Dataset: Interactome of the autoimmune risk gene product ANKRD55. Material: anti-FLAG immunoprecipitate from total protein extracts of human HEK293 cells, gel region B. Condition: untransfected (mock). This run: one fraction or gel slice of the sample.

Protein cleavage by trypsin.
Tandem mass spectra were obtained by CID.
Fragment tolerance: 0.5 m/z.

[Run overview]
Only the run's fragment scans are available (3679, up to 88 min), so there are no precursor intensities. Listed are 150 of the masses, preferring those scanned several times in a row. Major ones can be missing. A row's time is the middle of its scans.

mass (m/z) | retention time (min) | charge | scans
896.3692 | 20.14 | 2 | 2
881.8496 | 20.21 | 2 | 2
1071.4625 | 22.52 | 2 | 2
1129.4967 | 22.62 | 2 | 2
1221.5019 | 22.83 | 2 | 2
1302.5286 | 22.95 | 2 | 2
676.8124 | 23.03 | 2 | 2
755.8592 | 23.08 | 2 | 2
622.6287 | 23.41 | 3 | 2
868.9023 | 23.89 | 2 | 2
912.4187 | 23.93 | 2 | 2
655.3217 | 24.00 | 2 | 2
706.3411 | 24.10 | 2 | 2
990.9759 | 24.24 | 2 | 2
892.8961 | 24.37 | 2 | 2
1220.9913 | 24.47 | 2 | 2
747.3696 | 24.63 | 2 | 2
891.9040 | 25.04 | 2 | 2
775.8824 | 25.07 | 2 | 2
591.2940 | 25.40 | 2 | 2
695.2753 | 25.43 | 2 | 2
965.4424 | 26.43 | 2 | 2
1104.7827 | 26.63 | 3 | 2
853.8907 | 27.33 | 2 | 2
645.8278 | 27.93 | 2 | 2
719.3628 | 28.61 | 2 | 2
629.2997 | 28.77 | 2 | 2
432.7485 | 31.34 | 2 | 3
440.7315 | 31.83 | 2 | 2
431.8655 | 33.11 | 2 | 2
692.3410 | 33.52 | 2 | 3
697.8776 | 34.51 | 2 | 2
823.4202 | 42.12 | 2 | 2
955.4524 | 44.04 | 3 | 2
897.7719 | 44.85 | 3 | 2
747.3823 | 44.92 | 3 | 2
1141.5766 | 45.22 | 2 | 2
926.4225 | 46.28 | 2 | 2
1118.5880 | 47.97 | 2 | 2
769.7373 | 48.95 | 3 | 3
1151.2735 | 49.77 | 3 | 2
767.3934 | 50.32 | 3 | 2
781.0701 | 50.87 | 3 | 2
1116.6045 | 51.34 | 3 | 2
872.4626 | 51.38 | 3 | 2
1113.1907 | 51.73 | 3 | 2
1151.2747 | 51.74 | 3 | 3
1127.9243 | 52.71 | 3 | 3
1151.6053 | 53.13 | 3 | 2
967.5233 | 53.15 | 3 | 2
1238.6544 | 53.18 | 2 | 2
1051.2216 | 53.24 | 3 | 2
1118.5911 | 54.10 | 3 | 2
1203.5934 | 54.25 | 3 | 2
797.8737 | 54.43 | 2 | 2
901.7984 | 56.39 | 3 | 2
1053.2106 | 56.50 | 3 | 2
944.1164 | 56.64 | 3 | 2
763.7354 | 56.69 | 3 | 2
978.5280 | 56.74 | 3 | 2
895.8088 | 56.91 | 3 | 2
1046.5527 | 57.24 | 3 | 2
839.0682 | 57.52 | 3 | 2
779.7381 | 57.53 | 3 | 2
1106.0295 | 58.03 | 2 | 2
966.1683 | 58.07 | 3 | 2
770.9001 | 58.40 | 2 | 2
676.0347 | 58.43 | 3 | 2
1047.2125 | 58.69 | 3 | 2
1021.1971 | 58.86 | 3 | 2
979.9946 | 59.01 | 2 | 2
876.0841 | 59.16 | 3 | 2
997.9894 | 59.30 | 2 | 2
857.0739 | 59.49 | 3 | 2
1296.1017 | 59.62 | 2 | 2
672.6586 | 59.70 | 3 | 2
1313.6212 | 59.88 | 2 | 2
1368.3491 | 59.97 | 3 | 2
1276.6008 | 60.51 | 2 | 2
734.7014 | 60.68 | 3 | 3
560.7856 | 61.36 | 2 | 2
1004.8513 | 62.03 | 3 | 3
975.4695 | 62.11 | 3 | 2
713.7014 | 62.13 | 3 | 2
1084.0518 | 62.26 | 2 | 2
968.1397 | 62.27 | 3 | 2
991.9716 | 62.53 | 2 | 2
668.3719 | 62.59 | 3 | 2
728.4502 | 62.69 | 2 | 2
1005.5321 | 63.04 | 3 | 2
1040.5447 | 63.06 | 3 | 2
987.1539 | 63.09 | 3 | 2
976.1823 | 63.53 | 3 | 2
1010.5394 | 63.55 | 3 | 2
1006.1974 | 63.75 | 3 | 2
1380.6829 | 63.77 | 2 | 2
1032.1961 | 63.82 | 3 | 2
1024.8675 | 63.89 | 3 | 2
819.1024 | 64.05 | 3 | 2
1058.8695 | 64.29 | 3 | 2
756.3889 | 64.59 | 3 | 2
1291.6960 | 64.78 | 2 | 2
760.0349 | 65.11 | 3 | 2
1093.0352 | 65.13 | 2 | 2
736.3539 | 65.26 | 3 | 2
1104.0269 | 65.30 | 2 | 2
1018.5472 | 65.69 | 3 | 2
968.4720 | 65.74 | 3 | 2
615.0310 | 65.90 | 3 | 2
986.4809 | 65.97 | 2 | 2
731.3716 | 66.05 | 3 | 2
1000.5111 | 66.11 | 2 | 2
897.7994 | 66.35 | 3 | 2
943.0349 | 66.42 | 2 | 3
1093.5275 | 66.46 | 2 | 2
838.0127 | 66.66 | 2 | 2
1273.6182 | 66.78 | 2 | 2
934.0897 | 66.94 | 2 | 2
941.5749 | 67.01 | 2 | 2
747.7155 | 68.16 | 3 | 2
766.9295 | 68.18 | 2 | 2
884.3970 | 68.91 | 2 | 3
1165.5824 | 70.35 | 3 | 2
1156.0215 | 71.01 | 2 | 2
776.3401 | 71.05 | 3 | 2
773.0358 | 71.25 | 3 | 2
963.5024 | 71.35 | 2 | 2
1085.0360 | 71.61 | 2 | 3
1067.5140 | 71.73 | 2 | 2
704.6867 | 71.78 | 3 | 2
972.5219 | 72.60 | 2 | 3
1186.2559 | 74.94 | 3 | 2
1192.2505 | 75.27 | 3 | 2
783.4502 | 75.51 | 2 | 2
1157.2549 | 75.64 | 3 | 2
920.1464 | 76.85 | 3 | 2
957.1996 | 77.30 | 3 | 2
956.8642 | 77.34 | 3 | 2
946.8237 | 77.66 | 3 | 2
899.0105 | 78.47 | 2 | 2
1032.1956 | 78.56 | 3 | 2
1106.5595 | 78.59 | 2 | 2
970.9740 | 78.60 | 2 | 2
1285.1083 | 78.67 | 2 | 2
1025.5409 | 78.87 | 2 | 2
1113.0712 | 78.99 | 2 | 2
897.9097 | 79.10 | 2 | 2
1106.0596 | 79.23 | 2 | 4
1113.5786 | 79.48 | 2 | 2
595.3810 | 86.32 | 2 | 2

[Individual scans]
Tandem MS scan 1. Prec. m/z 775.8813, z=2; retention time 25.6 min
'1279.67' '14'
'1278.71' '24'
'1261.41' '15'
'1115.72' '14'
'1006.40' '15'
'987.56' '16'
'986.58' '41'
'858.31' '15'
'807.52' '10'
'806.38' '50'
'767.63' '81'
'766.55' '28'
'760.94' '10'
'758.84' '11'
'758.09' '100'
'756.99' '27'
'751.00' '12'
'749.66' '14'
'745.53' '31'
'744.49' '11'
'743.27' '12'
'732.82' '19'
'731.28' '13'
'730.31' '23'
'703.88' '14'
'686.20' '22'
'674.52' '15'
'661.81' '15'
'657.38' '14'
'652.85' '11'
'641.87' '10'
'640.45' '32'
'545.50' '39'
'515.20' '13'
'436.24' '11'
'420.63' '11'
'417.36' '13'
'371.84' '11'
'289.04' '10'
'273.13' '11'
Suggested sequence: (cam)-SQYEQLAEQNRK - more likely than not, 70%
Fragment assignments: 806.38 [b6], 986.58 [y8], 545.50 [y4], 745.53 [y6], 1278.71 [y10], 987.56 [y8 isotope], 858.31 [y7], 674.52 [y5], 1006.40 [b8], 1279.67 [y10 isotope], 703.88 [y11++], 657.38 [y5-NH3], 1115.72 [y9], 417.36 [y3], 273.13 [b2], 436.24 [b3], 807.52 [b6 isotope]

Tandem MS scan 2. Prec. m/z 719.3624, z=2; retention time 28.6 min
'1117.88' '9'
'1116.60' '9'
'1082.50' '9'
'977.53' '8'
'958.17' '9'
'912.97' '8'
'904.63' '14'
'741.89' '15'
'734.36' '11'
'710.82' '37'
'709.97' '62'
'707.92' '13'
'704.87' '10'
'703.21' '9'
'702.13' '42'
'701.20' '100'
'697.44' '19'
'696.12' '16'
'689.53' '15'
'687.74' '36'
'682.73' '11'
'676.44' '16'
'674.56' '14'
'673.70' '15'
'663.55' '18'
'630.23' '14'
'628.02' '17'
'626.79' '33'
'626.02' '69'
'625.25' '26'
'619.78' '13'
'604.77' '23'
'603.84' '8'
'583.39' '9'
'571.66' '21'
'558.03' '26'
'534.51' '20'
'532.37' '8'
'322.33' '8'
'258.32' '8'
Suggested sequence: LPLHAATAEPDM(ox)R - almost certain, 99%
Fragment assignments: 709.97 [prec-H2O++], 558.03 [y10++], 534.51 [y4], 663.55 [y5], 904.63 [b9], 734.36 [y6], 1116.60 [b11], 532.37 [b5], 322.33 [y2], 977.53 [y9]

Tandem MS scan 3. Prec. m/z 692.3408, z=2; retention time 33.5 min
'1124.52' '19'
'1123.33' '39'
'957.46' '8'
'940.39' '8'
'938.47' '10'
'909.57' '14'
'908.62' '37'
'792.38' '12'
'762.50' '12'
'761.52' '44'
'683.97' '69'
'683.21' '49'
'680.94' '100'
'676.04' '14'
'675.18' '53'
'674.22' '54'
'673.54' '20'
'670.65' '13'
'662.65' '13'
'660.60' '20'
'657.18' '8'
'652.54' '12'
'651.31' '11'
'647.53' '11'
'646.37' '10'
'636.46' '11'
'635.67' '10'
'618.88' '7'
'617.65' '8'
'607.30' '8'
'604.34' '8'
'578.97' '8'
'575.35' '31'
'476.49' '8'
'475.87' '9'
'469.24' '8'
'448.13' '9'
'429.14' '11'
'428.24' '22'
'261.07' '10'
Suggested sequence: IM(ox)NTFSVM(ox)PSPK - highly likely, 90%
Fragment assignments: 674.22 [y6], 683.21 [prec-H2O++], 761.52 [y7], 1123.33 [y10], 908.62 [y8], 575.35 [y5], 428.24 [y4], 1124.52 [y10 isotope], 909.57 [y8 isotope], 762.50 [y7 isotope], 792.38 [b7-NH3], 938.47 [b8-H2O], 261.07 [b2], 448.13 [a4], 476.49 [b4]

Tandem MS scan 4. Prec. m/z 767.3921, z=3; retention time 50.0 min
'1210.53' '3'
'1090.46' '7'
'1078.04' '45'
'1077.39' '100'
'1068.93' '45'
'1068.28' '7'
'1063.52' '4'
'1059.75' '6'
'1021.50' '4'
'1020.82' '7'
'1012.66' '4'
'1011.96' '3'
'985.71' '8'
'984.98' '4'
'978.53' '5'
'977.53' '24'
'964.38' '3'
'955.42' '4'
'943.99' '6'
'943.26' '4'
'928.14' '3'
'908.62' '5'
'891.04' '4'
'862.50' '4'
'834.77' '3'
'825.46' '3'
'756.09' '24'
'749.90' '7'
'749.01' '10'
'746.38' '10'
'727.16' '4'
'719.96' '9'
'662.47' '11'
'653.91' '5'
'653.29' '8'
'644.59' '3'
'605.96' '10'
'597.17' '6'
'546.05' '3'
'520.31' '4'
Suggested sequence: IITHPNFN(deam)GNTLDNDIM(ox)LIK - about even, 60% or IITHPN(deam)FNGNTLDNDIM(ox)LIK - less likely, 10% or IITHPNFNGN(deam)TLDNDIM(ox)LIK - less likely, 5%
Localization is not certain.
Fragment assignments for the leading candidate: 1077.39 [b19++], 1068.93 [b19-H2O++ or b19-NH3++], 977.53 [y8], 662.47 [b12++], 605.96 [b11++], 719.96 [b13++], 1090.46 [y9], 862.50 [y7], 891.04 [b16++], 520.31 [y4], 964.38 [b17++], 1210.53 [b11]

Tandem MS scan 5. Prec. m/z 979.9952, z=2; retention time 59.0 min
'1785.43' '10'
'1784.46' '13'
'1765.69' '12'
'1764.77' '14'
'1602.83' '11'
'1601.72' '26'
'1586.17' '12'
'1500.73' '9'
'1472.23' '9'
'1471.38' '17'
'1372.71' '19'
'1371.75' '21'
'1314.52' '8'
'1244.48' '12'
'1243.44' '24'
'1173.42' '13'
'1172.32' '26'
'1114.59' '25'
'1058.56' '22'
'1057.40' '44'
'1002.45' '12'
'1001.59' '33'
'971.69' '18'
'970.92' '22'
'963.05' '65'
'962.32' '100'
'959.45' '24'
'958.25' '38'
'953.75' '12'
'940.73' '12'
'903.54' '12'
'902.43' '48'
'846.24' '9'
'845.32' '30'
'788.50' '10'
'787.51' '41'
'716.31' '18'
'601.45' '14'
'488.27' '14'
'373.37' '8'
Suggested sequence: GHYTEGAELVDSVLDVVR - almost certain, 99%
Fragment assignments: 902.43 [y8], 1057.40 [b10], 787.51 [y7], 958.25 [b9], 1001.59 [y9], 845.32 [b8], 1172.32 [b11], 1601.72 [y15], 1114.59 [y10], 959.45 [b9 isotope], 1243.44 [y11], 970.92 [prec-H2O++], 1058.56 [b10 isotope], 1371.75 [y13], 1372.71 [y13 isotope], 716.31 [b7], 1764.77 [y16], 601.45 [y5], 488.27 [y4], 1173.42 [b11 isotope], 903.54 [y8 isotope], 1244.48 [y11 isotope], 1765.69 [y16 isotope], 1002.45 [y9 isotope], 1602.83 [y15 isotope], 788.50 [y7 isotope], 1500.73 [y14], 846.24 [b8 isotope], 1314.52 [y12], 373.37 [y3]

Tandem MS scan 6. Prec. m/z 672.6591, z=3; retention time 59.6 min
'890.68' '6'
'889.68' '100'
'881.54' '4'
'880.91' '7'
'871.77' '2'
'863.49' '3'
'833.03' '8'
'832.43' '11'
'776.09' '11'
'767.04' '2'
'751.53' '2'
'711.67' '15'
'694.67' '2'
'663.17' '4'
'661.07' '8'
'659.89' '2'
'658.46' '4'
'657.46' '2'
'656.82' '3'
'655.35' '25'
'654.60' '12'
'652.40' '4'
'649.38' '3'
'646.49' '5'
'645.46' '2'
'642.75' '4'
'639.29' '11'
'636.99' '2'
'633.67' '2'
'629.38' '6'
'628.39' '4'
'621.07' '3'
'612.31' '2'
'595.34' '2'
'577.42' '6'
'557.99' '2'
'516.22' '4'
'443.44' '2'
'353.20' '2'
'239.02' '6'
Suggested sequence: THNLEPYFESFINNLR plus a sodium ion in place of a proton (+21.982 Da), site not determined - highly likely, 90%
Fragment assignments: 889.68 [y14++], 711.67 [y11++], 654.60 [y10-NH3++], 832.43 [y13++], 776.09 [y12++], 639.29 [y15+++], 629.38 [y5], 239.02 [b2], 516.22 [y4], 863.49 [y7], 595.34 [b5], 353.20 [b3]

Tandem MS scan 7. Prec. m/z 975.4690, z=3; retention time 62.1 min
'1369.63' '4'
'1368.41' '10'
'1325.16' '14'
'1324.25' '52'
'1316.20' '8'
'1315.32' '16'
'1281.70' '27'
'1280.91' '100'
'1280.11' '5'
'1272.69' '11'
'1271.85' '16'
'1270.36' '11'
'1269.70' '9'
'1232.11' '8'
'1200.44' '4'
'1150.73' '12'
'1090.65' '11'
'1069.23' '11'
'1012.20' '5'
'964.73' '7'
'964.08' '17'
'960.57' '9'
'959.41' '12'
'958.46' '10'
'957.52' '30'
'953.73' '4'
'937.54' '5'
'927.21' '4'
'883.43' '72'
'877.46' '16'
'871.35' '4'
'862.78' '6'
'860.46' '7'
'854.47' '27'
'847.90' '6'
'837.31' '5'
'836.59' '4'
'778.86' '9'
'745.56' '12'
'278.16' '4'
Suggested sequence: NYSPYYNTIDDLKDQIVDLTVGNNK plus a sodium ion in place of a proton (+21.982 Da), site not determined - highly likely, 90%
Fragment assignments: 1280.91 [y22++], 883.43 [y23+++], 1324.25 [y23++], 1315.32 [y23-H2O++ or y12], 1271.85 [y22-H2O++ or y22-NH3++], 959.41 [y9], 745.56 [y7], 1150.73 [y20++], 1090.65 [b18++], 1069.23 [y19++], 1368.41 [b11], 960.57 [y9 isotope], 778.86 [y14++], 1232.11 [y21++], 860.46 [y8], 862.78 [b14++], 937.54 [y24+++], 1012.20 [y18++], 836.59 [y15++], 927.21 [b15++], 278.16 [b2], 1200.44 [y11]

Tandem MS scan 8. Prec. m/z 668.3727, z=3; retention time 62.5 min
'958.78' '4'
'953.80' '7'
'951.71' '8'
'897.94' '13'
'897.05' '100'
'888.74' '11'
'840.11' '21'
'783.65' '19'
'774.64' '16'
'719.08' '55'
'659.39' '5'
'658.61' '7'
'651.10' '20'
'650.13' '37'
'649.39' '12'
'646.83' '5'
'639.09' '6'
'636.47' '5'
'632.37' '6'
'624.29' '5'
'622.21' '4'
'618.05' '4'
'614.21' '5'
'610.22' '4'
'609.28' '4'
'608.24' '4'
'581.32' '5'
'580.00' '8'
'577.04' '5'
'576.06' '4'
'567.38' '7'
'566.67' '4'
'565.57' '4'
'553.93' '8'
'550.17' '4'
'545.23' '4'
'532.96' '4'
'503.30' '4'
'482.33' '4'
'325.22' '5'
Suggested sequence: PINLEPIFQGYIDSLKR - almost certain, 99%
Fragment assignments: 897.05 [y15++], 719.08 [y12++], 840.11 [y14++], 783.65 [y13++], 774.64 [y13-H2O++], 951.71 [y8], 567.38 [b5], 953.80 [y16++], 325.22 [b3], 503.30 [y4]

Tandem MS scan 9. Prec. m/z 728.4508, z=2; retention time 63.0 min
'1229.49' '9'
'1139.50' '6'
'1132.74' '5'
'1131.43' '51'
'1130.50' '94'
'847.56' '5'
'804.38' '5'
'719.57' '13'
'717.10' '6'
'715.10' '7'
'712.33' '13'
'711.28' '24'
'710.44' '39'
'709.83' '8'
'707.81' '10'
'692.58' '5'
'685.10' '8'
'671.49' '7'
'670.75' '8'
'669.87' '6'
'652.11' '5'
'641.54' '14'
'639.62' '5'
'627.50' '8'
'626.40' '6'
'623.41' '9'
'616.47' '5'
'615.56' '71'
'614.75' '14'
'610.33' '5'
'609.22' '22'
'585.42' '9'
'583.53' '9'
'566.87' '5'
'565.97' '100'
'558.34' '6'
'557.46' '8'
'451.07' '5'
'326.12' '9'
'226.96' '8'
Suggested sequence: ILVPTQFVGAIIGK - about even, 45% or LLVPTQFVGAIIGK - about even, 45%
Leucine and isoleucine cannot be told apart here.
Fragment assignments for the leading candidate: 565.97 [y11++], 1130.50 [y11], 615.56 [y12++], 1131.43 [y11 isotope], 719.57 [prec-H2O++], 326.12 [b3], 1229.49 [y12], 226.96 [b2], 1139.50 [b11], 804.38 [y8], 652.11 [b6]

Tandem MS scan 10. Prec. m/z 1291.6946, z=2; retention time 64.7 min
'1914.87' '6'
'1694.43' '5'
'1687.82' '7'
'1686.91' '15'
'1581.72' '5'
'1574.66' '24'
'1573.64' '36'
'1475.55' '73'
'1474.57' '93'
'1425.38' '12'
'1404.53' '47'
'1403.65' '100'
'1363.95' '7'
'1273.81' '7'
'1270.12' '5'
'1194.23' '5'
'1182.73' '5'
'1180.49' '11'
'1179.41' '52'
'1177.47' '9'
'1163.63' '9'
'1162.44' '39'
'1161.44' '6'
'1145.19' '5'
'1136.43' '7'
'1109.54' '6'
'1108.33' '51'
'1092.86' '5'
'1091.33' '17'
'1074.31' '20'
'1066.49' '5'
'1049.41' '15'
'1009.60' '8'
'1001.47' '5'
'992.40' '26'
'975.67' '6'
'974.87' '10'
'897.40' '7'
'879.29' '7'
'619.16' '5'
Suggested sequence: INNVIDNLIVAPGTFEVQIEEVR - about even, 60%
Fragment assignments: 1403.65 [y12], 1474.57 [y13], 1475.55 [y13 isotope], 1179.41 [b11], 1108.33 [b10], 1404.53 [y12 isotope], 1162.44 [b11-NH3], 1573.64 [y14], 992.40 [b9-NH3], 1574.66 [y14 isotope], 1091.33 [b10-NH3], 1686.91 [y15], 1180.49 [b11 isotope], 1163.63 [b11-NH3 isotope], 1009.60 [b9], 879.29 [b8-NH3], 1687.82 [y15 isotope], 1161.44 [b11-H2O], 1581.72 [b15], 1001.47 [y8]

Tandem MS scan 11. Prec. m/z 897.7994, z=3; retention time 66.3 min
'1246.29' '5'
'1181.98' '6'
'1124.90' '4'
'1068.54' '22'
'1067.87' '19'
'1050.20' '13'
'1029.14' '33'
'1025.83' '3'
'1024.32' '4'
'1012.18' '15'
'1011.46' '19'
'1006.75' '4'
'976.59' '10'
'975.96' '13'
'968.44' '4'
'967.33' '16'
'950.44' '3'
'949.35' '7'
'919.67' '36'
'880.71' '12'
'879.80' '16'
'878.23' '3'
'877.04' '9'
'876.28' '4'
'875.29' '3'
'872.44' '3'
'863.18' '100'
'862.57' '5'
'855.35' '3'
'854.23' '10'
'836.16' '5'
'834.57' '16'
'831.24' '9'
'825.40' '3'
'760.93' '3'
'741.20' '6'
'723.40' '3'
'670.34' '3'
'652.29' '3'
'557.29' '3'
Suggested sequence: SLQDIIAILGM(ox)DELSEEDKLTVSR - highly likely, 90%
Fragment assignments: 863.18 [y15++], 919.67 [y16++], 1068.54 [y19++], 1011.46 [y18++], 834.57 [y14++], 967.33 [b9], 1050.20 [b19-H2O++ or b19-NH3++], 975.96 [y17++], 854.23 [b8], 831.24 [y22+++], 949.35 [b9-H2O], 1181.98 [y21++], 741.20 [b7], 1246.29 [y22++], 968.44 [b9 isotope], 1024.32 [b10], 652.29 [b6-H2O], 670.34 [b6], 760.93 [y13++], 855.35 [b8 isotope]

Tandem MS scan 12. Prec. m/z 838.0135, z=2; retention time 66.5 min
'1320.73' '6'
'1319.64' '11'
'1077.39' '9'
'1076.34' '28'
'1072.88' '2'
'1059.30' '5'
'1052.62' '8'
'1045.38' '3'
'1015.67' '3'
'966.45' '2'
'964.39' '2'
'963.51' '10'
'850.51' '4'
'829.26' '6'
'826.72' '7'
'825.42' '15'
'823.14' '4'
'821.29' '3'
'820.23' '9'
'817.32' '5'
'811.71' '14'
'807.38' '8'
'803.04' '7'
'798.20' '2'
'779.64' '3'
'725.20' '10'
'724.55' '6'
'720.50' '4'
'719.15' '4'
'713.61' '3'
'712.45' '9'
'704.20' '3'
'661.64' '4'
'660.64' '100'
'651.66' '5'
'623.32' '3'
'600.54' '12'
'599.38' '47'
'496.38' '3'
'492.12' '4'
Suggested sequence: ILEPGLNILIPVLDR - highly likely, 90%
Fragment assignments: 660.64 [y12++], 599.38 [y5], 1076.34 [b10], 825.42 [y7], 600.54 [y5 isotope], 1319.64 [y12], 725.20 [y13++], 963.51 [b9], 712.45 [y6], 1077.39 [b10 isotope], 1052.62 [y9], 807.38 [y7-H2O], 1320.73 [y12 isotope], 492.12 [b5-H2O], 720.50 [b7-NH3], 850.51 [b8], 623.32 [b6], 713.61 [y6 isotope], 964.39 [b9 isotope]

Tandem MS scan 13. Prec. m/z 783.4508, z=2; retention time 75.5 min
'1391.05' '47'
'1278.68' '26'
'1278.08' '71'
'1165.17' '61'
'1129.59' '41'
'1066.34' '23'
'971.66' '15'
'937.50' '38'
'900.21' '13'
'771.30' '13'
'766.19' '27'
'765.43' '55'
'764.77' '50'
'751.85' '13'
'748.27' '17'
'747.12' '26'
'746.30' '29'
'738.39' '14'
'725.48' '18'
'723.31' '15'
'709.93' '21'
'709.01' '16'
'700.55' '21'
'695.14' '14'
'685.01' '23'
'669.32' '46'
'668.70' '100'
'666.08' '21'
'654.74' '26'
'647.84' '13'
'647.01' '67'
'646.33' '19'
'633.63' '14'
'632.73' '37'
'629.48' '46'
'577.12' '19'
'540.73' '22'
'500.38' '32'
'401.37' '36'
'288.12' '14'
Suggested sequence: (pyro)-QVLLSAAEAAEVILR - almost certain, 99%
Fragment assignments: 629.48 [y5], 1129.59 [y11], 937.50 [b10], 401.37 [y3], 500.38 [y4], 1278.68 [b13], 1066.34 [b11], 700.55 [y6], 971.66 [y9], 288.12 [y2], 771.30 [y7]

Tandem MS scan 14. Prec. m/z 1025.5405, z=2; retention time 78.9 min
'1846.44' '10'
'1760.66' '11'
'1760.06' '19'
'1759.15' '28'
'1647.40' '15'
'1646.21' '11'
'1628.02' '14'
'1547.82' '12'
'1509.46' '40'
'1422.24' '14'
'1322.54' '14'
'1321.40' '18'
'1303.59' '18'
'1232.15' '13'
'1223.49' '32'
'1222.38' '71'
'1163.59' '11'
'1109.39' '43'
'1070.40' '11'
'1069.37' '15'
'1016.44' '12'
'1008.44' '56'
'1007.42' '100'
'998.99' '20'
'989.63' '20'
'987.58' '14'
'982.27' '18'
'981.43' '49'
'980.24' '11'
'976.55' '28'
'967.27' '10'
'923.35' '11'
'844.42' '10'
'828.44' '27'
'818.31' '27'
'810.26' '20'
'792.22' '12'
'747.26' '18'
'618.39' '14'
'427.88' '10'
Suggested sequence: IQDALSTVLQYAEDVLSGK - almost certain, 99%
Fragment assignments: 1222.38 [y11], 981.43 [y9], 1109.39 [y10], 1509.46 [y14], 1223.49 [y11 isotope], 828.44 [b8], 818.31 [y8], 810.26 [b8-H2O], 982.27 [y9 isotope], 1303.59 [b12], 1321.40 [y12], 747.26 [y7], 1069.37 [b10], 618.39 [y6], 1322.54 [y12 isotope], 1016.44 [prec-H2O++], 1547.82 [b14], 923.35 [b9-H2O], 1070.40 [b10 isotope], 427.88 [b4]

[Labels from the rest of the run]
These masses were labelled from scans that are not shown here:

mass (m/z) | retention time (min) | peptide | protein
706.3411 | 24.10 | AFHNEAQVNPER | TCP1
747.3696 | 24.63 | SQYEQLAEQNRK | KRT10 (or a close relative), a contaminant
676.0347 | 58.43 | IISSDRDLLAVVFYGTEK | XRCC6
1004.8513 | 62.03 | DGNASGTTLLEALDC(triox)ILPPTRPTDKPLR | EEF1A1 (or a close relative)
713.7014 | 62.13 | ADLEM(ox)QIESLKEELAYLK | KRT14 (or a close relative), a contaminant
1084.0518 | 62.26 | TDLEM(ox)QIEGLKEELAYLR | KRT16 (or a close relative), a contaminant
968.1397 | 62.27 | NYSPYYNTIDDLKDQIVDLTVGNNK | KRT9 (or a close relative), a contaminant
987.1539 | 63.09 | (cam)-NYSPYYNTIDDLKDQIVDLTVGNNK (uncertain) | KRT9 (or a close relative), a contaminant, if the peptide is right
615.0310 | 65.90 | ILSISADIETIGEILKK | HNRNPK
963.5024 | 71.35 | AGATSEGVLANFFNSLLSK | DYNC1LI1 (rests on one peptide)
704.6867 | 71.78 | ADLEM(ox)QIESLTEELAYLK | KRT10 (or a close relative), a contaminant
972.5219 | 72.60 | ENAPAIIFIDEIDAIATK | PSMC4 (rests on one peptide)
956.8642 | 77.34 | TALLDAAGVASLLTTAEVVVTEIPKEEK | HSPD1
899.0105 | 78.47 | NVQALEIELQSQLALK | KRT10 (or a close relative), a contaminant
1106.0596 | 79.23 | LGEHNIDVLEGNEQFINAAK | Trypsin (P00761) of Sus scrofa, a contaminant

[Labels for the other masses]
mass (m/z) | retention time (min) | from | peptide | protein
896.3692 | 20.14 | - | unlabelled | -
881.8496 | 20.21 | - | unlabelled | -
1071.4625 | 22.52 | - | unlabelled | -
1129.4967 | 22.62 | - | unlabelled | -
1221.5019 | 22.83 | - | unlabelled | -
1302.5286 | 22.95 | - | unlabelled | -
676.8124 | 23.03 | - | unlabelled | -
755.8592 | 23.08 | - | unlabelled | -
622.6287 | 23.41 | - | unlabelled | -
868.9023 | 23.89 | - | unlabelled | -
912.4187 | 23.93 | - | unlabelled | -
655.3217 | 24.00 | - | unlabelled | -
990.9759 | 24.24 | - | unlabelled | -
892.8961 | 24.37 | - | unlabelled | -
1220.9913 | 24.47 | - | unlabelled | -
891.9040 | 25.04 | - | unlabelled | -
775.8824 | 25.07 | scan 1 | (cam)-SQYEQLAEQNRK (uncertain) | KRT10 (or a close relative), a contaminant, if the peptide is right
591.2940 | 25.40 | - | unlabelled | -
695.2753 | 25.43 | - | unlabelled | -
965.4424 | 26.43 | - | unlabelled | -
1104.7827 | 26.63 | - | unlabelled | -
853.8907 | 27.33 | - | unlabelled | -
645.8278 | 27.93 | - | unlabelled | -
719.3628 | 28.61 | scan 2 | LPLHAATAEPDM(ox)R | ANKRD55
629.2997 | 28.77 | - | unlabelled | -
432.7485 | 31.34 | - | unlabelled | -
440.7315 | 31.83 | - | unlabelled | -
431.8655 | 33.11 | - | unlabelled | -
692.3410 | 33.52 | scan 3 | IM(ox)NTFSVM(ox)PSPK | TUBB2A (or a close relative)
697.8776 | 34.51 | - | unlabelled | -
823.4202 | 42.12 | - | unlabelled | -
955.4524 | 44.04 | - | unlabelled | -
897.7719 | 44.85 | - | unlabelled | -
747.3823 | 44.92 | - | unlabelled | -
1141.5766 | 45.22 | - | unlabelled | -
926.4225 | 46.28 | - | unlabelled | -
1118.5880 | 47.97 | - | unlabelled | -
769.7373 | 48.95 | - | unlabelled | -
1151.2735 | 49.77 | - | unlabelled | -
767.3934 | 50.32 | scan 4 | IITHPNFN(deam)GNTLDNDIM(ox)LIK (uncertain) | Trypsin (P00761) of Sus scrofa, a contaminant, if the peptide is right
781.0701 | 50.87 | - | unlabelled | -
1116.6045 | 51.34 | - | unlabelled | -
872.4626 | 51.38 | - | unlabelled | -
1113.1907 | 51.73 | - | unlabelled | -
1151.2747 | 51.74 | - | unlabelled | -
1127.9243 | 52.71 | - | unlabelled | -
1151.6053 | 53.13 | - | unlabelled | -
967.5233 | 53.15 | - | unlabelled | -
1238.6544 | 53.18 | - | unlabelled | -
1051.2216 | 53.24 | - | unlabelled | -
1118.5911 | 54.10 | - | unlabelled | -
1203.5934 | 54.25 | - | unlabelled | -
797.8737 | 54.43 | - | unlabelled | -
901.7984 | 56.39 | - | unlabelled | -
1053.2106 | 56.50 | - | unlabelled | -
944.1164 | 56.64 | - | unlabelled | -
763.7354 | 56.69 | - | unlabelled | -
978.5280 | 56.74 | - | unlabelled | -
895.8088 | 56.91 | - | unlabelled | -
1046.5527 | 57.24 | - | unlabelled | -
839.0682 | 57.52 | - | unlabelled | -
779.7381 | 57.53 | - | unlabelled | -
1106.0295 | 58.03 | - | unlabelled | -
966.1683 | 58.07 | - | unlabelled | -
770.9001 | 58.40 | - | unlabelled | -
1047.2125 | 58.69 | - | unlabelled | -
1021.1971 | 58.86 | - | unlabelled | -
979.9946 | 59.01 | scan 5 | GHYTEGAELVDSVLDVVR | TUBB4B (or a close relative)
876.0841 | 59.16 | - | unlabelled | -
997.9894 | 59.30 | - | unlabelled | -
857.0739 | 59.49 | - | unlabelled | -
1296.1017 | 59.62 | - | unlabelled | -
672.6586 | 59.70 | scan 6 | THNLEPYFESFINNLR and a sodium ion in place of a proton (+21.982 Da), position not fixed by the fragments | KRT1 (or a close relative), a contaminant
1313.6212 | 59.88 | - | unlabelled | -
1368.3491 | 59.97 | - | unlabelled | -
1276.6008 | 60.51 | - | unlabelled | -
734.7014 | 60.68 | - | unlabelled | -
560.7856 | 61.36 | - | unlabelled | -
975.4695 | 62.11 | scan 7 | NYSPYYNTIDDLKDQIVDLTVGNNK + a sodium ion in place of a proton (+21.982 Da) (site open) | KRT9 (or a close relative), a contaminant
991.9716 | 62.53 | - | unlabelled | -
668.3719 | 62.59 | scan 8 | PINLEPIFQGYIDSLKR | KRT2 (or a close relative), a contaminant
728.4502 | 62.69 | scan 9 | ILVPTQFVGAIIGK (I or L uncertain) | IGF2BP2 (or a close relative)
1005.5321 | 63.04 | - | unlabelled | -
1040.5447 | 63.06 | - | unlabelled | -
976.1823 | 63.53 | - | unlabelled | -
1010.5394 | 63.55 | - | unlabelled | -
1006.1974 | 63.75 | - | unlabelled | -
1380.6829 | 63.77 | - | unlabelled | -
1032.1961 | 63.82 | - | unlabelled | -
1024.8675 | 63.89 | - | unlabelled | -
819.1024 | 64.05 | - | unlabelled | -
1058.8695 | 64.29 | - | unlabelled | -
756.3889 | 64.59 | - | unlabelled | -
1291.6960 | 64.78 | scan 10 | INNVIDNLIVAPGTFEVQIEEVR (uncertain) | ILF2, if the peptide is right
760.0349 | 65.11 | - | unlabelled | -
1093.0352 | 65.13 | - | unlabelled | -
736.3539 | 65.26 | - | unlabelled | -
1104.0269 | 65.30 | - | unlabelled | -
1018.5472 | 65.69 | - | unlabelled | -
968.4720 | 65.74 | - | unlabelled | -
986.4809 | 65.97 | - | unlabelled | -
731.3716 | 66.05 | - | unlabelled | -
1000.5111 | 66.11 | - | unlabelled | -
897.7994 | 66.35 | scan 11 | SLQDIIAILGM(ox)DELSEEDKLTVSR | ATP5F1B
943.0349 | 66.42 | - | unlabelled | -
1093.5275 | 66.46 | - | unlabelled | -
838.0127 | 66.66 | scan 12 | ILEPGLNILIPVLDR | STOML2
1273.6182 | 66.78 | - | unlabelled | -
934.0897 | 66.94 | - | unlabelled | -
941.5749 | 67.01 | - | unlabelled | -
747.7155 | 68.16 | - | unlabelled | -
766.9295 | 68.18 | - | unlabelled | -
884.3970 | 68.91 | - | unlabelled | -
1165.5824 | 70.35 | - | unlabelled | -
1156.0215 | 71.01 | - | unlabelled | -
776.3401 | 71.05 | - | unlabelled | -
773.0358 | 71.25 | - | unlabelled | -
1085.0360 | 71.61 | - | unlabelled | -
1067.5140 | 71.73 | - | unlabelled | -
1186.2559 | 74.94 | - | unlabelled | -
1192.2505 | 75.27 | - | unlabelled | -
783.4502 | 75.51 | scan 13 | (pyro)-QVLLSAAEAAEVILR | CCT2
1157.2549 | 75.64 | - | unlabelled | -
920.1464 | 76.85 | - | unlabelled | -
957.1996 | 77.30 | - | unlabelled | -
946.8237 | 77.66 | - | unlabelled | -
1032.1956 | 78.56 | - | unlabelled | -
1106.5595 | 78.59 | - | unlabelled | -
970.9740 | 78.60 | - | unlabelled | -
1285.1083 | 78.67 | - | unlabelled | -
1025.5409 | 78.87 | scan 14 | IQDALSTVLQYAEDVLSGK | EIF3F
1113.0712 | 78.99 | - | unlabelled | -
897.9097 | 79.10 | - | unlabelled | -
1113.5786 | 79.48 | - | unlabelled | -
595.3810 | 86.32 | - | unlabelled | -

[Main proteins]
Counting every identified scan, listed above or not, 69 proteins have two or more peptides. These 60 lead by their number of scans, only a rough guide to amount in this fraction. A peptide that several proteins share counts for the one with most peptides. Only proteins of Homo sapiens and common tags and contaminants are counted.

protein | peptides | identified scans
Trypsin (P00761, Sus scrofa), a common contaminant | 15 | 87
Vimentin (VIM, P08670) | 29 | 55
Keratin, type II cytoskeletal 1 (KRT1, P04264), a common contaminant | 28 | 43
Keratin, type I cytoskeletal 10 (KRT10, P13645), a common contaminant | 28 | 41
Keratin, type I cytoskeletal 9 (KRT9, P35527), a common contaminant | 19 | 30
Keratin, type II cytoskeletal 2 epidermal (KRT2, P35908), a common contaminant | 24 | 26
Keratin, type I cytoskeletal 16 (KRT16, P08779), a common contaminant | 17 | 19
Tubulin beta-4B chain (TUBB4B, P68371) | 14 | 17
ATP synthase F(1) complex subunit beta, mitochondrial (ATP5F1B, P06576) | 14 | 14
Keratin, type II cytoskeletal 5 (KRT5, P13647), a common contaminant | 14 | 14
Keratin, type II cytoskeletal 6A (KRT6A, P02538), a common contaminant | 12 | 13
Actin, cytoplasmic 2 (ACTG1, P63261) (or a close relative) | 9 | 13
Tubulin alpha-1A chain (TUBA1A, Q71U36) (or a close relative) | 9 | 13
Albumin (ALB, P02768) | 10 | 12
Keratin, type I cytoskeletal 14 (KRT14, P02533), a common contaminant | 10 | 12
60 kDa heat shock protein, mitochondrial (HSPD1, P10809) | 9 | 12
Heat shock 70 kDa protein 1A (HSPA1A, P0DMV8) | 10 | 11
T-complex protein 1 subunit beta (CCT2, P78371) | 9 | 11
Protein phosphatase 1B (PPM1B, O75688) | 9 | 11
E3 ubiquitin-protein ligase TRIM21 (TRIM21, P19474) | 9 | 10
X-ray repair cross-complementing protein 6 (XRCC6, P12956) | 8 | 10
Heterogeneous nuclear ribonucleoproteins C1/C2 (HNRNPC, P07910) | 8 | 9
ATP synthase F(1) complex subunit alpha, mitochondrial (ATP5F1A, P25705) | 7 | 9
Heat shock cognate 71 kDa protein (HSPA8, P11142) | 7 | 7
Heterogeneous nuclear ribonucleoprotein K (HNRNPK, P61978) | 7 | 7
D-3-phosphoglycerate dehydrogenase (PHGDH, O43175) | 7 | 7
Elongation factor 1-alpha 1 (EEF1A1, P68104) (or a close relative) | 6 | 7
RuvB-like 2 (RUVBL2, Q9Y230) | 6 | 7
Desmoplakin (DSP, P15924) | 6 | 6
Keratin, type II cuticular Hb4 (KRT84, Q9NSB2), a common contaminant | 6 | 6
T-complex protein 1 subunit alpha (TCP1, P17987) | 6 | 6
Eukaryotic initiation factor 4A-I (EIF4A1, P60842) | 5 | 5
RuvB-like 1 (RUVBL1, Q9Y265) | 5 | 5
Pyruvate kinase PKM (PKM, P14618) | 5 | 5
Interleukin enhancer-binding factor 2 (ILF2, Q12905) | 4 | 5
T-complex protein 1 subunit gamma (CCT3, P49368) | 4 | 4
Aspartate--tRNA ligase, cytoplasmic (DARS1, P14868) | 4 | 4
Insulin-like growth factor 2 mRNA-binding protein 1 (IGF2BP1, Q9NZI8) | 4 | 4
RNA-binding motif protein, X chromosome (RBMX, P38159) | 4 | 4
T-complex protein 1 subunit zeta (CCT6A, P40227) | 2 | 4
Tubulin beta-2A chain (TUBB2A, Q13885) (or a close relative) | 2 | 4
Cytoskeleton-associated protein 4 (CKAP4, Q07065) | 3 | 3
Probable ATP-dependent RNA helicase DDX5 (DDX5, P17844) | 3 | 3
Probable ATP-dependent RNA helicase DDX17 (DDX17, Q92841) | 3 | 3
Tubulin beta chain (TUBB, P07437) | 3 | 3
Elongation factor 1-gamma (EEF1G, P26641) | 3 | 3
Filaggrin-2 (FLG2, Q5D862), a common contaminant | 3 | 3
Eukaryotic translation initiation factor 3 subunit F (EIF3F, O00303) | 2 | 3
Ankyrin repeat domain-containing protein 55 (ANKRD55, Q3KP44) | 2 | 3
Insulin-like growth factor 2 mRNA-binding protein 2 (IGF2BP2, Q9Y6M1) | 2 | 3
Isoform 2 of Heterogeneous nuclear ribonucleoprotein A/B (HNRNPAB, Q99729-2) (or a close relative) | 2 | 3
Lamin-B1 (LMNB1, P20700) | 2 | 2
ATPase family AAA domain-containing protein 3A (ATAD3A, Q9NVI7) (or a close relative) | 2 | 2
Histone H4 (H4C1, P62805) | 2 | 2
Heterogeneous nuclear ribonucleoprotein H (HNRNPH1, P31943) (or a close relative) | 2 | 2
Keratin, type I cuticular Ha1 (KRT31, Q15323), a common contaminant | 2 | 2
Junction plakoglobin (JUP, P14923) | 2 | 2
T-complex protein 1 subunit epsilon (CCT5, P48643) | 2 | 2
Elongation factor Tu, mitochondrial (TUFM, P49411) | 2 | 2
Core histone macro-H2A.1 (MACROH2A1, O75367) | 2 | 2